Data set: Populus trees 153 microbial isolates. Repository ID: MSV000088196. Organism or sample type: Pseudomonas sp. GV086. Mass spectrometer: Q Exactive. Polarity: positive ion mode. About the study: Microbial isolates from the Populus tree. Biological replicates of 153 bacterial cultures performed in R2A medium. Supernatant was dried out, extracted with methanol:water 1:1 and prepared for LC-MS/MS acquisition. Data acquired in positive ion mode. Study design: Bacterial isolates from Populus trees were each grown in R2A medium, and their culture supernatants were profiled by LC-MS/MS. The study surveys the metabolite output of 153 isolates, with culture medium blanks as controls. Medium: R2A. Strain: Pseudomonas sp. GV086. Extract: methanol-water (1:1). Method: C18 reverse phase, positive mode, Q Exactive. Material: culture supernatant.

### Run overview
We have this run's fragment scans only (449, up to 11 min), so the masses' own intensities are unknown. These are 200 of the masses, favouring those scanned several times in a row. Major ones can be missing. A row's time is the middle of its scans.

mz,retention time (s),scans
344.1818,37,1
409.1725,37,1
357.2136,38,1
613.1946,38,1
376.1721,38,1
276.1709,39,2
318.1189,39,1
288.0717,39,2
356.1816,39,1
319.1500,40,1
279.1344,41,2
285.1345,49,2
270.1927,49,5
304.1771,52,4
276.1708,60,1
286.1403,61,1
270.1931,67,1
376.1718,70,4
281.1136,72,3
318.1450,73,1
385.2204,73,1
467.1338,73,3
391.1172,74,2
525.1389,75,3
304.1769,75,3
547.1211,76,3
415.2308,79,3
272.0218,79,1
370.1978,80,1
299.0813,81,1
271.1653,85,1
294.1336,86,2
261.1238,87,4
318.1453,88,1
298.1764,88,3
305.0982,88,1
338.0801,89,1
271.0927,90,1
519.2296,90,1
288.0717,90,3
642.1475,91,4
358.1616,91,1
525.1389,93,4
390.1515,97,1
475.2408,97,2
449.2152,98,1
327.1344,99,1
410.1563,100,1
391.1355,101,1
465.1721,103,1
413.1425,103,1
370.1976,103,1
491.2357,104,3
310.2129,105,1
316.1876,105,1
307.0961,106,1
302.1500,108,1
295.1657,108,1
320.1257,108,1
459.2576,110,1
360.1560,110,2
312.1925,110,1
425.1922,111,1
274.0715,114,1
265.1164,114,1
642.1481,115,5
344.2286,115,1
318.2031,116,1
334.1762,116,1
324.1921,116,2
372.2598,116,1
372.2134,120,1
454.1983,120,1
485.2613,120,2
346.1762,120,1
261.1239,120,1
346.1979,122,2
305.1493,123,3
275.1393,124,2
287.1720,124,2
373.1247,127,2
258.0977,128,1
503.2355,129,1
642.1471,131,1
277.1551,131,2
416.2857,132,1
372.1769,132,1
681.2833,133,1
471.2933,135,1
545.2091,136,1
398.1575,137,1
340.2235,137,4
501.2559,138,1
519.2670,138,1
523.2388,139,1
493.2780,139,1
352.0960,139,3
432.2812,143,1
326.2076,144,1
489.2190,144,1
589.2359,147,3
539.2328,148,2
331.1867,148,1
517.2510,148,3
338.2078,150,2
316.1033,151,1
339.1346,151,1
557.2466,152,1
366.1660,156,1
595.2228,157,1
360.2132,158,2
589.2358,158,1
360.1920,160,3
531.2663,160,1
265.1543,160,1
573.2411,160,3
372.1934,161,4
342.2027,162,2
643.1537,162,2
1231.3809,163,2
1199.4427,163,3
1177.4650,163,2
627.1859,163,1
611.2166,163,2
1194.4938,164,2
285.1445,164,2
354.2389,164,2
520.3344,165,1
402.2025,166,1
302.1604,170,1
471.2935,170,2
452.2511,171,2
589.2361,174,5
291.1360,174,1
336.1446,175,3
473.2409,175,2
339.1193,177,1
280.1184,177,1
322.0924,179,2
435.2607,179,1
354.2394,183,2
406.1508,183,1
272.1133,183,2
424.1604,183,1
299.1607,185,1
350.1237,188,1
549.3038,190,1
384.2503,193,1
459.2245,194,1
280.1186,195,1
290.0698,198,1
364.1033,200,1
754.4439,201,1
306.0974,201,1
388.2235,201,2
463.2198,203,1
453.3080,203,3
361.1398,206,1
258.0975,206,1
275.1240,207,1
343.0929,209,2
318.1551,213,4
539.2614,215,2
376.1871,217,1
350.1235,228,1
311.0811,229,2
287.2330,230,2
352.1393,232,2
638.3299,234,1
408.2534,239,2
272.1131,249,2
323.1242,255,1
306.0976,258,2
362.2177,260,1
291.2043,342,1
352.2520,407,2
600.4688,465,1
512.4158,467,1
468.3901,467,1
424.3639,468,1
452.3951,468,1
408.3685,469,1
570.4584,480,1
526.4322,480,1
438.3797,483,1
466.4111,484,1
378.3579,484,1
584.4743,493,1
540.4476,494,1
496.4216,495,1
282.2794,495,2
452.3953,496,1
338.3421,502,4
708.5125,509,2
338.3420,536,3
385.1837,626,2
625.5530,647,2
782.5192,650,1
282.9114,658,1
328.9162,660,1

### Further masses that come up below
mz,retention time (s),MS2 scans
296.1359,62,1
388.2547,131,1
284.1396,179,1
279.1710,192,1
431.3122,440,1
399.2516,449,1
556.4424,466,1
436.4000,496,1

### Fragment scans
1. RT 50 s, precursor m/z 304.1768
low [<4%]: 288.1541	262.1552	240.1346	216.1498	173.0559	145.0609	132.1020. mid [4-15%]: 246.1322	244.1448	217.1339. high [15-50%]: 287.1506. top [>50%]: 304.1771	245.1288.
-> [M+H]+ of C15H21N5O2; probably N=C(N)NCCCC1NC(=O)C(Cc2ccccc2)NC1=O or a near isomer. (p = 0.73). Class: Carboxylic acids and derivatives.
Peak assignments:
- 132.1020 = C6H14NO2+
- 217.1339 = C13H17N2O+
- 244.1448 = C14H18N3O+
- 245.1288 = C14H17N2O2+
- 287.1506 = C15H19N4O2+
- 304.1771 = precursor

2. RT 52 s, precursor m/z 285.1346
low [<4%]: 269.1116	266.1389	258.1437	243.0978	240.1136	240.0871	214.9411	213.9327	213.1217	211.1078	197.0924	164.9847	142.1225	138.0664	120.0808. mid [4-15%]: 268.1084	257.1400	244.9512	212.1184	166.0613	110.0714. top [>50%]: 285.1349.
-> Tentatively CYCLO(-HIS-PHE), O=C1NC(Cc2cnc[nH]2)C(=O)NC1Cc1ccccc1 or a related isomer (C15H16N4O2, [M+H]+). (p = 0.64). Class: Carboxylic acids and derivatives.
Peak assignments:
- 110.0714 = C5H8N3+
- 120.0808 = C8H10N+
- 138.0664 = C6H8N3O+
- 166.0613 = C7H8N3O2+
- 212.1184 = C13H14N3+
- 240.1136 = C14H14N3O+
- 257.1400 = C14H17N4O+
- 268.1084 = C15H14N3O2+
- 285.1349 = precursor

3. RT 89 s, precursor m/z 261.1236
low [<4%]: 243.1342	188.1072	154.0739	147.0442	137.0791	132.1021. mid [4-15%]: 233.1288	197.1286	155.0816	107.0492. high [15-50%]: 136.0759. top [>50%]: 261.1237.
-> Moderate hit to cyclo(tyrosyl-prolyl), N12CCCC1C(O)=NC(Cc1ccc(O)cc1)C2=O; C14H16N2O3 as [M+H]+. The formula is firmer than the structure.
Peak assignments:
- 107.0492 = C7H7O+
- 136.0759 = C8H10NO+
- 147.0442 = C9H7O2+
- 155.0816 = C7H11N2O2+
- 188.1072 = C12H14NO+
- 233.1288 = C13H17N2O2+
- 261.1237 = precursor

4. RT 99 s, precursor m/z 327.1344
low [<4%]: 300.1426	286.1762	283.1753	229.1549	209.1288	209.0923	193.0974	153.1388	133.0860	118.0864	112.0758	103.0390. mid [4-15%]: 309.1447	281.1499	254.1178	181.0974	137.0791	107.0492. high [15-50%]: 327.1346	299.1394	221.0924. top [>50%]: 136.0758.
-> Tentatively O=C1NC(Cc2ccc(O)cc2)C(=O)NC1Cc1ccc(O)cc1 or a related isomer (C18H18N2O4, [M+H]+). (p = 0.67).
Peak assignments:
- 107.0492 = C7H7O+
- 136.0758 = C8H10NO+
- 181.0974 = C9H13N2O2+
- 221.0924 = C11H13N2O3+
- 254.1178 = C16H16NO2+
- 299.1394 = C17H19N2O3+
- 327.1346 = precursor

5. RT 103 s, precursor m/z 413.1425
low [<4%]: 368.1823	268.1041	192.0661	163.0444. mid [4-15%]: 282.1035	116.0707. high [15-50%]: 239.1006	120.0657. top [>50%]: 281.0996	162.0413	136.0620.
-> Tentative: N6-Threonylcarbamoyladenosine (C15H20N6O8, [M+H]+), CC(O)C(NC(=O)Nc1ncnc2c1ncn2C1OC(CO)C(O)C1O)C(=O)O, or a close isomer. (Purine nucleosides).
Peak assignments:
- 120.0657 = C4H10NO3+
- 136.0620 = C5H6N5+
- 162.0413 = C6H4N5O+
- 281.0996 = C10H13N6O4+

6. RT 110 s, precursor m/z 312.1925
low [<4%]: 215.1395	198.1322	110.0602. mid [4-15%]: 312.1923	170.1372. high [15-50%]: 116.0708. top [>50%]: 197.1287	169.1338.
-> Tentatively Pro-Val-Pro, CC(C)C(NC(=O)C1CCCN1)C(=O)N1CCCC1C(=O)O or a related isomer (C15H25N3O4, [M+H]+). (p = 0.52). Class: Carboxylic acids and derivatives.
Peak assignments:
- 116.0708 = C5H10NO2+
- 169.1338 = C9H17N2O+
- 197.1287 = C10H17N2O2+
- 312.1923 = precursor
Structure candidates for C15H25N3O4 [M+H]+, most likely first:
- Pro-Val-Pro, CC(C)C(NC(=O)C1CCCN1)C(=O)N1CCCC1C(=O)O (0.30)
- Val-pro-pro, CC(C)C(N)C(=O)N1CCCC1C(=O)N1CCCC1C(=O)O (0.11)
- something else (0.59)

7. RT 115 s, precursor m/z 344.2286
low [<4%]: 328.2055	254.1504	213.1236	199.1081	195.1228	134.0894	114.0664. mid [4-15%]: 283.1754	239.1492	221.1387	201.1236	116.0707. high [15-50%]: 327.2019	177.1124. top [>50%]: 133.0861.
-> Likely heptaethylene glycol, OCCOCCOCCOCCOCCOCCOCCO (C14H30O8, [M+NH4]+). (p = 0.80). Class: Organooxygen compounds.
Peak assignments:
- 133.0861 = C6H13O3+ from *CCOCCOCCO
- 177.1124 = C8H17O4+ from *CCOCCOCCOCCO
- 239.1492 = C10H23O6+ from *OCCOCCOCCOCCOCCO
- 283.1754 = C12H27O7+ from *OCCOCCOCCOCCOCCOCCO
- 327.2019 = C14H31O8+
Structure candidates for C14H30O8 [M+NH4]+, most likely first:
- heptaethylene glycol, OCCOCCOCCOCCOCCOCCOCCO (0.80)
- something else (0.20)

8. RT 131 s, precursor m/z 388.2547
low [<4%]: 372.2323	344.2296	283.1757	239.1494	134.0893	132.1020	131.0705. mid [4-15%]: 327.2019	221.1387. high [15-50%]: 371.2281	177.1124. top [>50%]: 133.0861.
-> Octaethylene glycol, OCCOCCOCCOCCOCCOCCOCCOCCO; C16H34O9, [M+NH4]+. No standard was run. (p = 0.91). Class: Organooxygen compounds.
Peak assignments:
- 133.0861 = C6H13O3+ from *CCOCCOCCO
- 177.1124 = C8H17O4+ from *CCOCCOCCOCCO
- 327.2019 = C14H31O8+ from *OCCOCCOCCOCCOCCOCCOCCO
- 371.2281 = C16H35O9+
Structure candidates for C16H34O9 [M+NH4]+, most likely first:
- Octaethylene glycol, OCCOCCOCCOCCOCCOCCOCCOCCO (0.91)
- something else (0.09)

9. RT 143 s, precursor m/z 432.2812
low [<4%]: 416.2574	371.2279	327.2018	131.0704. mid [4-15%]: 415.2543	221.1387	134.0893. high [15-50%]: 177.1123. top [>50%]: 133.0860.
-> Nonaethylene glycol, OCCOCCOCCOCCOCCOCCOCCOCCOCCO; C18H38O10, [M+NH4]+. No standard was run. (p = 0.92). Class: Organooxygen compounds.
Peak assignments:
- 133.0860 = C6H13O3+ from *CCOCCOCCO
- 177.1123 = C8H17O4+ from *CCOCCOCCOCCO
- 221.1387 = C10H21O5+ from *CCOCCOCCOCCOCCO
- 415.2543 = C18H39O10+
Structure candidates for C18H38O10 [M+NH4]+, most likely first:
- Nonaethylene glycol, OCCOCCOCCOCCOCCOCCOCCOCCOCCO (0.92)
- something else (0.08)

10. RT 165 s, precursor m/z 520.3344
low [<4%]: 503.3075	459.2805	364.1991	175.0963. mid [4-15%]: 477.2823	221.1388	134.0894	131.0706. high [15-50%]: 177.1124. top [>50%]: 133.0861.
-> Likely undecaethylene glycol, OCCOCCOCCOCCOCCOCCOCCOCCOCCOCCOCCO (C22H46O12, [M+NH4]+). (p = 0.73).
Peak assignments:
- 131.0706 = C6H11O3+
- 133.0861 = C6H13O3+ from *CCOCCOCCO
- 177.1124 = C8H17O4+ from *CCOCCOCCOCCO
- 221.1388 = C10H21O5+ from *CCOCCOCCOCCOCCO
Structure candidates for C22H46O12 [M+NH4]+, most likely first:
- undecaethylene glycol, OCCOCCOCCOCCOCCOCCOCCOCCOCCOCCOCCO (0.73)
- something else (0.27)

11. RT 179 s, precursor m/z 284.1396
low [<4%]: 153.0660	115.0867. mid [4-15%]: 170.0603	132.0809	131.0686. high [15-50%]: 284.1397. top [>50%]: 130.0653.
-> [M+H]+, C16H17N3O2, c1cccc2c(CC3NC(=O)C4CCCN4C3=O)c[nH]c12, cyclo(L-Trp-L-Pro) [level 2]. (Organic acids and derivatives > Carboxylic acids and derivatives).
Peak assignments:
- 115.0867 = C5H11N2O+
- 130.0653 = C9H8N+ indolylmethyl (quinolinium)
- 132.0809 = C9H10N+ from *Cc1c[nH]c2ccccc12
- 153.0660 = C7H9N2O2+ from *C1NC(=O)C2CCCN2C1=O
- 170.0603 = C11H8NO+
- 284.1397 = precursor

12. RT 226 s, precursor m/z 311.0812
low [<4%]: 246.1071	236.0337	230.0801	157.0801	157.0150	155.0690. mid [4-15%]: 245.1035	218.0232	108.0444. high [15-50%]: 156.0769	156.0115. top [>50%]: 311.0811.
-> [M+H]+ of Sulfadimethoxine (C12H14N4O4S); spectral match. COc1cc(NS(=O)(=O)c2ccc(N)cc2)nc(OC)n1. Class: Benzenoids / Benzene and substituted derivatives.
Peak assignments:
- 108.0444 = C6H6NO+
- 156.0115 = C6H6NO2S+ from *S(=O)(=O)c1ccc(N)cc1
- 156.0769 = C6H10N3O2+ from *Nc1cc(OC)nc(OC)n1
- 218.0232 = C6H8N3O4S+ from *S(=O)(=O)Nc1cc(OC)nc(OC)n1
- 245.1035 = C12H13N4O2+
- 311.0811 = precursor

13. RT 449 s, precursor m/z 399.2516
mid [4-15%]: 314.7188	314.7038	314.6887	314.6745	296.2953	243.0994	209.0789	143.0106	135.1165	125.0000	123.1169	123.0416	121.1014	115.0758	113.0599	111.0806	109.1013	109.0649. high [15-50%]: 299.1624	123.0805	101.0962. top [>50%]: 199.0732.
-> Likely Tri(butoxyethyl)phosphate, CCCCOCCOP(=O)(OCCOCCCC)OCCOCCCC (C18H39O7P, [M+H]+). (p = 0.88). Class: Organic phosphoric acids and derivatives.
Peak assignments:
- 101.0962 = C6H13O+ from *CCOCCCC
- 109.0649 = C7H9O+
- 109.1013 = C8H13+
- 111.0806 = C7H11O+
- 113.0599 = C6H9O2+
- 115.0758 = C6H11O2+
- 121.1014 = C9H13+
- 123.0805 = C8H11O+
- 123.1169 = C9H15+
- 125.0000 = C2H6O4P+
- 135.1165 = C10H15+
- 143.0106 = C2H8O5P+
- 199.0732 = C6H16O5P+
- 243.0994 = C8H20O6P+
- 299.1624 = C12H28O6P+ from *OP(=O)(OCCOCCCC)OCCOCCCC
Structure candidates for C18H39O7P [M+H]+, most likely first:
- Tri(butoxyethyl)phosphate, CCCCOCCOP(=O)(OCCOCCCC)OCCOCCCC (0.88)
- something else (0.12)

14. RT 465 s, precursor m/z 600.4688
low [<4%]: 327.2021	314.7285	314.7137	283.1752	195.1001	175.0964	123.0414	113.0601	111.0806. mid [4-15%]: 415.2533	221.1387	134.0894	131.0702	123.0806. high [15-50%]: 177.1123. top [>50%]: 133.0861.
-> [M+NH4]+ of C30H62O10; probably Polidocanol, CCCCCCCCCCCCOCCOCCOCCOCCOCCOCCOCCOCCOCCO or a near isomer. (p = 0.75). Class: Organooxygen compounds.
Peak assignments:
- 123.0806 = C8H11O+
- 131.0702 = C6H11O3+
- 133.0861 = C6H13O3+
- 177.1123 = C8H17O4+
- 221.1387 = C10H21O5+
- 415.2533 = C18H39O10+

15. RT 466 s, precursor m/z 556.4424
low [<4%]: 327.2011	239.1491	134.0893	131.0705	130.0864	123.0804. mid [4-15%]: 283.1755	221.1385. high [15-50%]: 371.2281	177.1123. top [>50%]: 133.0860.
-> Tentatively Octaethylene glycol monododecyl ether, CCCCCCCCCCCCOCCOCCOCCOCCOCCOCCOCCOCCO or a related isomer (C28H58O9, [M+NH4]+). (p = 0.68). Class: Organooxygen compounds.
Peak assignments:
- 133.0860 = C6H13O3+
- 177.1123 = C8H17O4+
- 221.1385 = C10H21O5+
- 283.1755 = C12H27O7+
- 371.2281 = C16H35O9+

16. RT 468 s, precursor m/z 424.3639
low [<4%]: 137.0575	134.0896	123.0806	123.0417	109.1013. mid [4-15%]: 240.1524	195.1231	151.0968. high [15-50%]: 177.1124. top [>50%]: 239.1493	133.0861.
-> [M+NH4]+ of C22H46O6; probably Laureth-5, CCCCCCCCCCCCOCCOCCOCCOCCOCCO or a near isomer. (p = 0.79). Class: Organooxygen compounds.
Peak assignments:
- 151.0968 = C6H15O4+
- 195.1231 = C8H19O5+
- 239.1493 = C10H23O6+
Structure candidates for C22H46O6 [M+NH4]+, most likely first:
- Laureth-5, CCCCCCCCCCCCOCCOCCOCCOCCOCCO (0.44)
- CCCCCCCCCCC(C)OCCOCCOCCOCCOCCO (0.17)
- CCCCCCCCCC(CC)OCCOCCOCCOCCOCCO (0.04)
- CCCCCCCC(CCCC)OCCOCCOCCOCCOCCO (0.03)
- something else (0.32)

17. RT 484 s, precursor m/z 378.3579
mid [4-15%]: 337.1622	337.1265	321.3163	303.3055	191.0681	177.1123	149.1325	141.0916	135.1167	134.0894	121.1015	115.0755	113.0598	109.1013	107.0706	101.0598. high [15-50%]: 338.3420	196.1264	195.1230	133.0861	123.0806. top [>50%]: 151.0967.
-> Tentatively 2-[2-(2-pentadecoxyethoxy)ethoxy]ethanol, CCCCCCCCCCCCCCCOCCOCCOCCO or a related isomer (C21H44O4, [M+NH4]+). (p = 0.54).
Peak assignments:
- 101.0598 = C5H9O2+
- 107.0706 = C4H11O3+
- 109.1013 = C8H13+
- 113.0598 = C6H9O2+
- 115.0755 = C6H11O2+
- 121.1015 = C9H13+
- 123.0806 = C8H11O+
- 135.1167 = C10H15+
- 141.0916 = C8H13O2+
- 149.1325 = C11H17+
- 151.0967 = C6H15O4+

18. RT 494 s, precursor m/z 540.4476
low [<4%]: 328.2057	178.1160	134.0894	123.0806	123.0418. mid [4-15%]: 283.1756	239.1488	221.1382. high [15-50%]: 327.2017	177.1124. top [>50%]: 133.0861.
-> Tentatively CCCCCCCCCCCCCCOCCOCCOCCOCCOCCOCCOCCO or a related isomer (C28H58O8, [M+NH4]+). (p = 0.51). Class: Organooxygen compounds.
Peak assignments:
- 239.1488 = C10H23O6+
- 283.1756 = C12H27O7+
- 327.2017 = C14H31O8+

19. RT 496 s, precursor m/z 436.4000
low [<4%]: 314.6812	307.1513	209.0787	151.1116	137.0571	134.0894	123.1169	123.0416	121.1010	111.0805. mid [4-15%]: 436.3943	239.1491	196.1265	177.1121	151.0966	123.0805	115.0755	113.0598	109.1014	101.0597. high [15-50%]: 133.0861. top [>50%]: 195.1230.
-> Tentatively 2-[2-[2-(2-hexadecoxyethoxy)ethoxy]ethoxy]ethanol, CCCCCCCCCCCCCCCCOCCOCCOCCOCCO or a related isomer (C24H50O5, [M+NH4]+). (p = 0.69). Class: Organooxygen compounds.
Peak assignments:
- 101.0597 = C5H9O2+
- 109.1014 = C8H13+
- 113.0598 = C6H9O2+
- 115.0755 = C6H11O2+
- 123.0805 = C8H11O+
- 151.0966 = C6H15O4+
- 195.1230 = C8H19O5+

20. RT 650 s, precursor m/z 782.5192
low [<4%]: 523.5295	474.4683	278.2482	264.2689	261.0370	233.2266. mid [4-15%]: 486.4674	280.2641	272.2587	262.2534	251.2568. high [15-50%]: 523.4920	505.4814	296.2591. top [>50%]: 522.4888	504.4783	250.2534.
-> Probably PI-Cer 33:1;O3, C39H76NO12P, as [M+H]+. (p = 0.74).
Peak assignments:
- 250.2534 = C17H32N+
- 262.2534 = C18H32N+
- 272.2587 = C16H34NO2+
- 280.2641 = C18H34NO+
- 296.2591 = C18H34NO2+
- 486.4674 = C33H60NO+
- 504.4783 = C33H62NO2+
- 522.4888 = C33H64NO3+

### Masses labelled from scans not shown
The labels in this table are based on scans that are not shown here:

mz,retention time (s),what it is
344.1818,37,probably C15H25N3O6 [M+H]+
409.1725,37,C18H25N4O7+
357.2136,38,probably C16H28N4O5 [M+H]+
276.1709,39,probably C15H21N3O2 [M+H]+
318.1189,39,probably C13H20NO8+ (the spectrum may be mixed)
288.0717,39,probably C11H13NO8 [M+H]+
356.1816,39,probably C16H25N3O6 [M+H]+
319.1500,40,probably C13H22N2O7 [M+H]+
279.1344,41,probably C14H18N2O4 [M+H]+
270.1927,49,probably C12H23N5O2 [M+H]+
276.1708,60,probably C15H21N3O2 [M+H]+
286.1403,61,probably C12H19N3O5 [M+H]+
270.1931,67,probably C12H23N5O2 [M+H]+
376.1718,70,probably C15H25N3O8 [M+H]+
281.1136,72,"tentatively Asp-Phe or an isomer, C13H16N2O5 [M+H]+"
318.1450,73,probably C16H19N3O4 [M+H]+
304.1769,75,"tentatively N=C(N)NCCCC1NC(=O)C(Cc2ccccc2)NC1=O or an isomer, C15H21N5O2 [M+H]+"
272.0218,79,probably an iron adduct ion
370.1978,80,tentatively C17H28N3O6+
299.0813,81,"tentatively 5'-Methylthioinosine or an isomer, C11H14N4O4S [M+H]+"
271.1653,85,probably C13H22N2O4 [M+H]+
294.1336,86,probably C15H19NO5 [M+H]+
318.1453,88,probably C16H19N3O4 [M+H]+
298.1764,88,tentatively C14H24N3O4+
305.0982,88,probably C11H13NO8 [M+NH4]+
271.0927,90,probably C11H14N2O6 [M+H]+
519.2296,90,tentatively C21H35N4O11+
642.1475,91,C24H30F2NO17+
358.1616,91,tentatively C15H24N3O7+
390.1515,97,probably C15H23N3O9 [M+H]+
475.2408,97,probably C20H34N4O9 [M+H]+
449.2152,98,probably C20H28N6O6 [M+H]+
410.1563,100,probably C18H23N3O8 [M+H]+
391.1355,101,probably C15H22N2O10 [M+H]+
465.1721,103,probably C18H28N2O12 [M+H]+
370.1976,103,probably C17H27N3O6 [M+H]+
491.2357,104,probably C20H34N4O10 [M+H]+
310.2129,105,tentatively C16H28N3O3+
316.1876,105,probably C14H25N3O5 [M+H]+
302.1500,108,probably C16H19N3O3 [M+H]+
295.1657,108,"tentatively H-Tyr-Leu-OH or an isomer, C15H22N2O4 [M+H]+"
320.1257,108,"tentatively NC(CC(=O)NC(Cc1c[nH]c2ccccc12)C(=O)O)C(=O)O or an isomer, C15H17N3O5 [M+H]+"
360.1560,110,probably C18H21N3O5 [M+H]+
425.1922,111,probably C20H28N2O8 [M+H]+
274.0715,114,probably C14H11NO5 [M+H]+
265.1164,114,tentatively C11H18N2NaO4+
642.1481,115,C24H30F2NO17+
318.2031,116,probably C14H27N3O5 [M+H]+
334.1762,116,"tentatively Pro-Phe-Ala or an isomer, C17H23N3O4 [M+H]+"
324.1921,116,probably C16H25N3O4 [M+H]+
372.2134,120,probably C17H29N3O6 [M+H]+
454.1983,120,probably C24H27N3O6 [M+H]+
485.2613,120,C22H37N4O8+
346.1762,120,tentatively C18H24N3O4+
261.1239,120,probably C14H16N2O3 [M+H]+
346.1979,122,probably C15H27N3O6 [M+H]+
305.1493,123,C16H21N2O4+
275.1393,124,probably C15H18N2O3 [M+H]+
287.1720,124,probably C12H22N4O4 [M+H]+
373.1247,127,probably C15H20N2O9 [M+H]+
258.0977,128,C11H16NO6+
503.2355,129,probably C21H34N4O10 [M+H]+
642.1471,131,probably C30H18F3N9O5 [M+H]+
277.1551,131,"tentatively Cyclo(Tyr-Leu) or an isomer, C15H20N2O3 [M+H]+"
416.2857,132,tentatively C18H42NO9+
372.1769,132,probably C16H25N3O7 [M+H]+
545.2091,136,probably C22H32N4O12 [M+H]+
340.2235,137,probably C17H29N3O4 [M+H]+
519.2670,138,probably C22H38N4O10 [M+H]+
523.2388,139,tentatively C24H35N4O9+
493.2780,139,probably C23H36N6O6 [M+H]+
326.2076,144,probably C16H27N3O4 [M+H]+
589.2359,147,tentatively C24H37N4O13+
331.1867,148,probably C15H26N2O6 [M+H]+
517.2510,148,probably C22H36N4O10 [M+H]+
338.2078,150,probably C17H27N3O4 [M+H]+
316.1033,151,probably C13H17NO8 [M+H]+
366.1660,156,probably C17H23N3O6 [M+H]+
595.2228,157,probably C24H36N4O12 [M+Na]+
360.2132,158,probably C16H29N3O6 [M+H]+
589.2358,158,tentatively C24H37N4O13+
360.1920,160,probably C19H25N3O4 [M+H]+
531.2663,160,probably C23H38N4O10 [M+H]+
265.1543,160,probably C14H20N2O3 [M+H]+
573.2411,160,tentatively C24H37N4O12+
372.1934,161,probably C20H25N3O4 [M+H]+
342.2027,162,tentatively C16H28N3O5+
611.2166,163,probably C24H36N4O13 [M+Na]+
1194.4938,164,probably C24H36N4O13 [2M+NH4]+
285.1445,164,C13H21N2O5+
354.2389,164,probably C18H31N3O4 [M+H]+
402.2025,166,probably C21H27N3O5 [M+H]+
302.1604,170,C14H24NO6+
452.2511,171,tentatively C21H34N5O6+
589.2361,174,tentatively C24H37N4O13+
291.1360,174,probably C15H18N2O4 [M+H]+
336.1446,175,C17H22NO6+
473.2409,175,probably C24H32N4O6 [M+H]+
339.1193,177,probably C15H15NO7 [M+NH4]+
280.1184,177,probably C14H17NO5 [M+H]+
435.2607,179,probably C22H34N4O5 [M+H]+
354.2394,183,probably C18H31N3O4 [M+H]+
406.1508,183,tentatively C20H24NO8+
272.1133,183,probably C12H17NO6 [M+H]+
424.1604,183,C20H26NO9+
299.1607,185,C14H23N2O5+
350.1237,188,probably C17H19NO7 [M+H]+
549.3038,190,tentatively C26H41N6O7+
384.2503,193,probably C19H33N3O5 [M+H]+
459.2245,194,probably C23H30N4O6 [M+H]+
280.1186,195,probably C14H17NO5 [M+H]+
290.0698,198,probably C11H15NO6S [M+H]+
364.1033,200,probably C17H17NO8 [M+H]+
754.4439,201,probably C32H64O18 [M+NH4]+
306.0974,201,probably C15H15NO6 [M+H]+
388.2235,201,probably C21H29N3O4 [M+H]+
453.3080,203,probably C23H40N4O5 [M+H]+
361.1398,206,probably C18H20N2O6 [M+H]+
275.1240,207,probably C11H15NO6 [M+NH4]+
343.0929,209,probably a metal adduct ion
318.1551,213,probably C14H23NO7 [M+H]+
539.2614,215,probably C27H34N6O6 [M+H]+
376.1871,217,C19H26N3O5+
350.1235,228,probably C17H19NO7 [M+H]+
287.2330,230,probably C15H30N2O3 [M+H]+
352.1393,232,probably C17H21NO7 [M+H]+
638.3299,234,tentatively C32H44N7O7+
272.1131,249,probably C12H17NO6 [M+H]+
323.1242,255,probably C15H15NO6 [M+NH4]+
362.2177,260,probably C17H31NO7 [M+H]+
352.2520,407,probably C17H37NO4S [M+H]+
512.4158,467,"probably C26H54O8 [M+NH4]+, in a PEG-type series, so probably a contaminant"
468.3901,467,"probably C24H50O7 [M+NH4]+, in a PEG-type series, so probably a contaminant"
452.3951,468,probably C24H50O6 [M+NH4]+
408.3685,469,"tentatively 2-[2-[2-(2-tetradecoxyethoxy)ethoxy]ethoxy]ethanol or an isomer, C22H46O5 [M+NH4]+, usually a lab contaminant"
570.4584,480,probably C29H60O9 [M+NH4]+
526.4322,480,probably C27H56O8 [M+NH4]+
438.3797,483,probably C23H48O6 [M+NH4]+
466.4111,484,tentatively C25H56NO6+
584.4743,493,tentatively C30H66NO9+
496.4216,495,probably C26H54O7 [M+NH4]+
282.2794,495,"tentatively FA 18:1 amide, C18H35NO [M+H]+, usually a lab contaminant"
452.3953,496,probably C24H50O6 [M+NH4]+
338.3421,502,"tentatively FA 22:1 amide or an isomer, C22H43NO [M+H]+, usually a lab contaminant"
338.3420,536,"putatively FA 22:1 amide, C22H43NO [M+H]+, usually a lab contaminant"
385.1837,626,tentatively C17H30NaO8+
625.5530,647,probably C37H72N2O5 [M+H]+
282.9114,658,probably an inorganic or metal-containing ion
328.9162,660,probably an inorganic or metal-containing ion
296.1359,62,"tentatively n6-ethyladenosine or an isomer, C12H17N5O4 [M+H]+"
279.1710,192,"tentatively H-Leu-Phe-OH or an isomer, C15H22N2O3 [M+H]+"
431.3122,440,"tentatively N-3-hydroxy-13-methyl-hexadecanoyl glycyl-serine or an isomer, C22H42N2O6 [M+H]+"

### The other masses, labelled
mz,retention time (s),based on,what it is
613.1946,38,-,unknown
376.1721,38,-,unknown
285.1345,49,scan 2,"tentatively CYCLO(-HIS-PHE) or an isomer, C15H16N4O2 [M+H]+"
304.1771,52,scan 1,"likely N=C(N)NCCCC1NC(=O)C(Cc2ccccc2)NC1=O or an isomer, C15H21N5O2 [M+H]+"
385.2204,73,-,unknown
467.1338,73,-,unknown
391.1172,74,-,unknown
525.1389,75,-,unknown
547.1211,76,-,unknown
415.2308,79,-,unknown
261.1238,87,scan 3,"tentatively cyclo(tyrosyl-prolyl) or an isomer, C14H16N2O3 [M+H]+"
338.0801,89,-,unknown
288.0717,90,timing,probably [M+H]+ of the molecule that gives 305.0982 (C11H13NO8)
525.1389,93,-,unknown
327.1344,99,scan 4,"tentatively O=C1NC(Cc2ccc(O)cc2)C(=O)NC1Cc1ccc(O)cc1 or an isomer, C18H18N2O4 [M+H]+"
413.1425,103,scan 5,"tentatively N6-Threonylcarbamoyladenosine or an isomer, C15H20N6O8 [M+H]+"
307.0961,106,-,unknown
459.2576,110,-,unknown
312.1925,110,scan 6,"tentatively Pro-Val-Pro or an isomer, C15H25N3O4 [M+H]+"
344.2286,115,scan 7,"likely heptaethylene glycol, C14H30O8 [M+NH4]+, usually a lab contaminant"
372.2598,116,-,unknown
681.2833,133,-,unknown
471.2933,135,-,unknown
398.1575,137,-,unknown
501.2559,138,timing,probably [M+H-H2O]+ of the molecule that gives 519.2670 (C22H38N4O10)
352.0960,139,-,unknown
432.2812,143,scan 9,"Nonaethylene glycol, C18H38O10 [M+NH4]+, usually a lab contaminant"
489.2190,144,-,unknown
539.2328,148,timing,probably [M+Na]+ of the molecule that gives 517.2510 (C22H36N4O10)
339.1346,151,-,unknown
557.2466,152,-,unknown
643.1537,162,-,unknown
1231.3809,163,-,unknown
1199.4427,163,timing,probably [2M+Na]+ of the molecule that gives 611.2166 (C24H36N4O13)
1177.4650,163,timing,probably [2M+H]+ of the molecule that gives 611.2166 (C24H36N4O13)
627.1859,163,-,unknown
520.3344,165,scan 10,"likely undecaethylene glycol, C22H46O12 [M+NH4]+, usually a lab contaminant"
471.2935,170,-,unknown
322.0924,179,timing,probably [M+H]+ of the molecule that gives 339.1193 (C15H15NO7)
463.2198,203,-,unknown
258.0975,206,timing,probably [M+H]+ of the molecule that gives 275.1240 (C11H15NO6)
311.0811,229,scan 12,"putatively Sulfadimethoxine, C12H14N4O4S [M+H]+, often an added standard"
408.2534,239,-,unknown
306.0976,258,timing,probably [M+H]+ of the molecule that gives 323.1242 (C15H15NO6)
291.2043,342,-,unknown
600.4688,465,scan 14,"likely Polidocanol or an isomer, C30H62O10 [M+NH4]+, usually a lab contaminant"
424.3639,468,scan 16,"likely Laureth-5 or an isomer, C22H46O6 [M+NH4]+, usually a lab contaminant"
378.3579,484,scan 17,"tentatively 2-[2-(2-pentadecoxyethoxy)ethoxy]ethanol or an isomer, C21H44O4 [M+NH4]+, usually a lab contaminant"
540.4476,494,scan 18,"tentatively CCCCCCCCCCCCCCOCCOCCOCCOCCOCCOCCOCCO or an isomer, C28H58O8 [M+NH4]+, usually a lab contaminant"
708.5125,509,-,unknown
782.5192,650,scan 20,"likely PI-Cer 33:1;O3, C39H76NO12P [M+H]+"
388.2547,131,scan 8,"Octaethylene glycol, C16H34O9 [M+NH4]+, usually a lab contaminant"
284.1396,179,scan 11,"putatively cyclo(L-Trp-L-Pro), C16H17N3O2 [M+H]+"
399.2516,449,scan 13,"likely Tri(butoxyethyl)phosphate, C18H39O7P [M+H]+, usually a lab contaminant"
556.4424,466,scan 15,"tentatively Octaethylene glycol monododecyl ether or an isomer, C28H58O9 [M+NH4]+, usually a lab contaminant"
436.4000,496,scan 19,"tentatively 2-[2-[2-(2-hexadecoxyethoxy)ethoxy]ethoxy]ethanol or an isomer, C24H50O5 [M+NH4]+, usually a lab contaminant"

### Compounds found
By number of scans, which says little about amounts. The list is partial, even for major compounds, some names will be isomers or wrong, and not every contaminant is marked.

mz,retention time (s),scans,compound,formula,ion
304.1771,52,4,likely N=C(N)NCCCC1NC(=O)C(Cc2ccccc2)NC1=O or an isomer,C15H21N5O2,[M+H]+
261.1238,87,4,tentatively cyclo(tyrosyl-prolyl) or an isomer,C14H16N2O3,[M+H]+
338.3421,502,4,"tentatively FA 22:1 amide or an isomer, usually a lab contaminant",C22H43NO,[M+H]+
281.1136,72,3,tentatively Asp-Phe or an isomer,C13H16N2O5,[M+H]+
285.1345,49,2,tentatively CYCLO(-HIS-PHE) or an isomer,C15H16N4O2,[M+H]+
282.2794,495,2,"tentatively FA 18:1 amide, usually a lab contaminant",C18H35NO,[M+H]+
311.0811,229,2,"putatively Sulfadimethoxine, often an added standard",C12H14N4O4S,[M+H]+
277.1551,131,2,tentatively Cyclo(Tyr-Leu) or an isomer,C15H20N2O3,[M+H]+
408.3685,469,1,"tentatively 2-[2-[2-(2-tetradecoxyethoxy)ethoxy]ethoxy]ethanol or an isomer, usually a lab contaminant",C22H46O5,[M+NH4]+
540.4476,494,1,"tentatively CCCCCCCCCCCCCCOCCOCCOCCOCCOCCOCCOCCO or an isomer, usually a lab contaminant",C28H58O8,[M+NH4]+
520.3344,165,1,"likely undecaethylene glycol, usually a lab contaminant",C22H46O12,[M+NH4]+
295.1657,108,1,tentatively H-Tyr-Leu-OH or an isomer,C15H22N2O4,[M+H]+
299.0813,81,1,tentatively 5'-Methylthioinosine or an isomer,C11H14N4O4S,[M+H]+
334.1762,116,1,tentatively Pro-Phe-Ala or an isomer,C17H23N3O4,[M+H]+
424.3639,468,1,"likely Laureth-5 or an isomer, usually a lab contaminant",C22H46O6,[M+NH4]+
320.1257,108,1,tentatively NC(CC(=O)NC(Cc1c[nH]c2ccccc12)C(=O)O)C(=O)O or an isomer,C15H17N3O5,[M+H]+
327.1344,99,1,tentatively O=C1NC(Cc2ccc(O)cc2)C(=O)NC1Cc1ccc(O)cc1 or an isomer,C18H18N2O4,[M+H]+
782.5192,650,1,likely PI-Cer 33:1;O3,C39H76NO12P,[M+H]+
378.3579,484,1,"tentatively 2-[2-(2-pentadecoxyethoxy)ethoxy]ethanol or an isomer, usually a lab contaminant",C21H44O4,[M+NH4]+
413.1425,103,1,tentatively N6-Threonylcarbamoyladenosine or an isomer,C15H20N6O8,[M+H]+
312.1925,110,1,tentatively Pro-Val-Pro or an isomer,C15H25N3O4,[M+H]+
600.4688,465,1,"likely Polidocanol or an isomer, usually a lab contaminant",C30H62O10,[M+NH4]+
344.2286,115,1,"likely heptaethylene glycol, usually a lab contaminant",C14H30O8,[M+NH4]+
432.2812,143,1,"Nonaethylene glycol, usually a lab contaminant",C18H38O10,[M+NH4]+
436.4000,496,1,"tentatively 2-[2-[2-(2-hexadecoxyethoxy)ethoxy]ethoxy]ethanol or an isomer, usually a lab contaminant",C24H50O5,[M+NH4]+
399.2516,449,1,"likely Tri(butoxyethyl)phosphate, usually a lab contaminant",C18H39O7P,[M+H]+
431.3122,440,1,tentatively N-3-hydroxy-13-methyl-hexadecanoyl glycyl-serine or an isomer,C22H42N2O6,[M+H]+
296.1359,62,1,tentatively n6-ethyladenosine or an isomer,C12H17N5O4,[M+H]+
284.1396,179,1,putatively cyclo(L-Trp-L-Pro),C16H17N3O2,[M+H]+
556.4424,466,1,"tentatively Octaethylene glycol monododecyl ether or an isomer, usually a lab contaminant",C28H58O9,[M+NH4]+
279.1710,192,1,tentatively H-Leu-Phe-OH or an isomer,C15H22N2O3,[M+H]+
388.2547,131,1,"Octaethylene glycol, usually a lab contaminant",C16H34O9,[M+NH4]+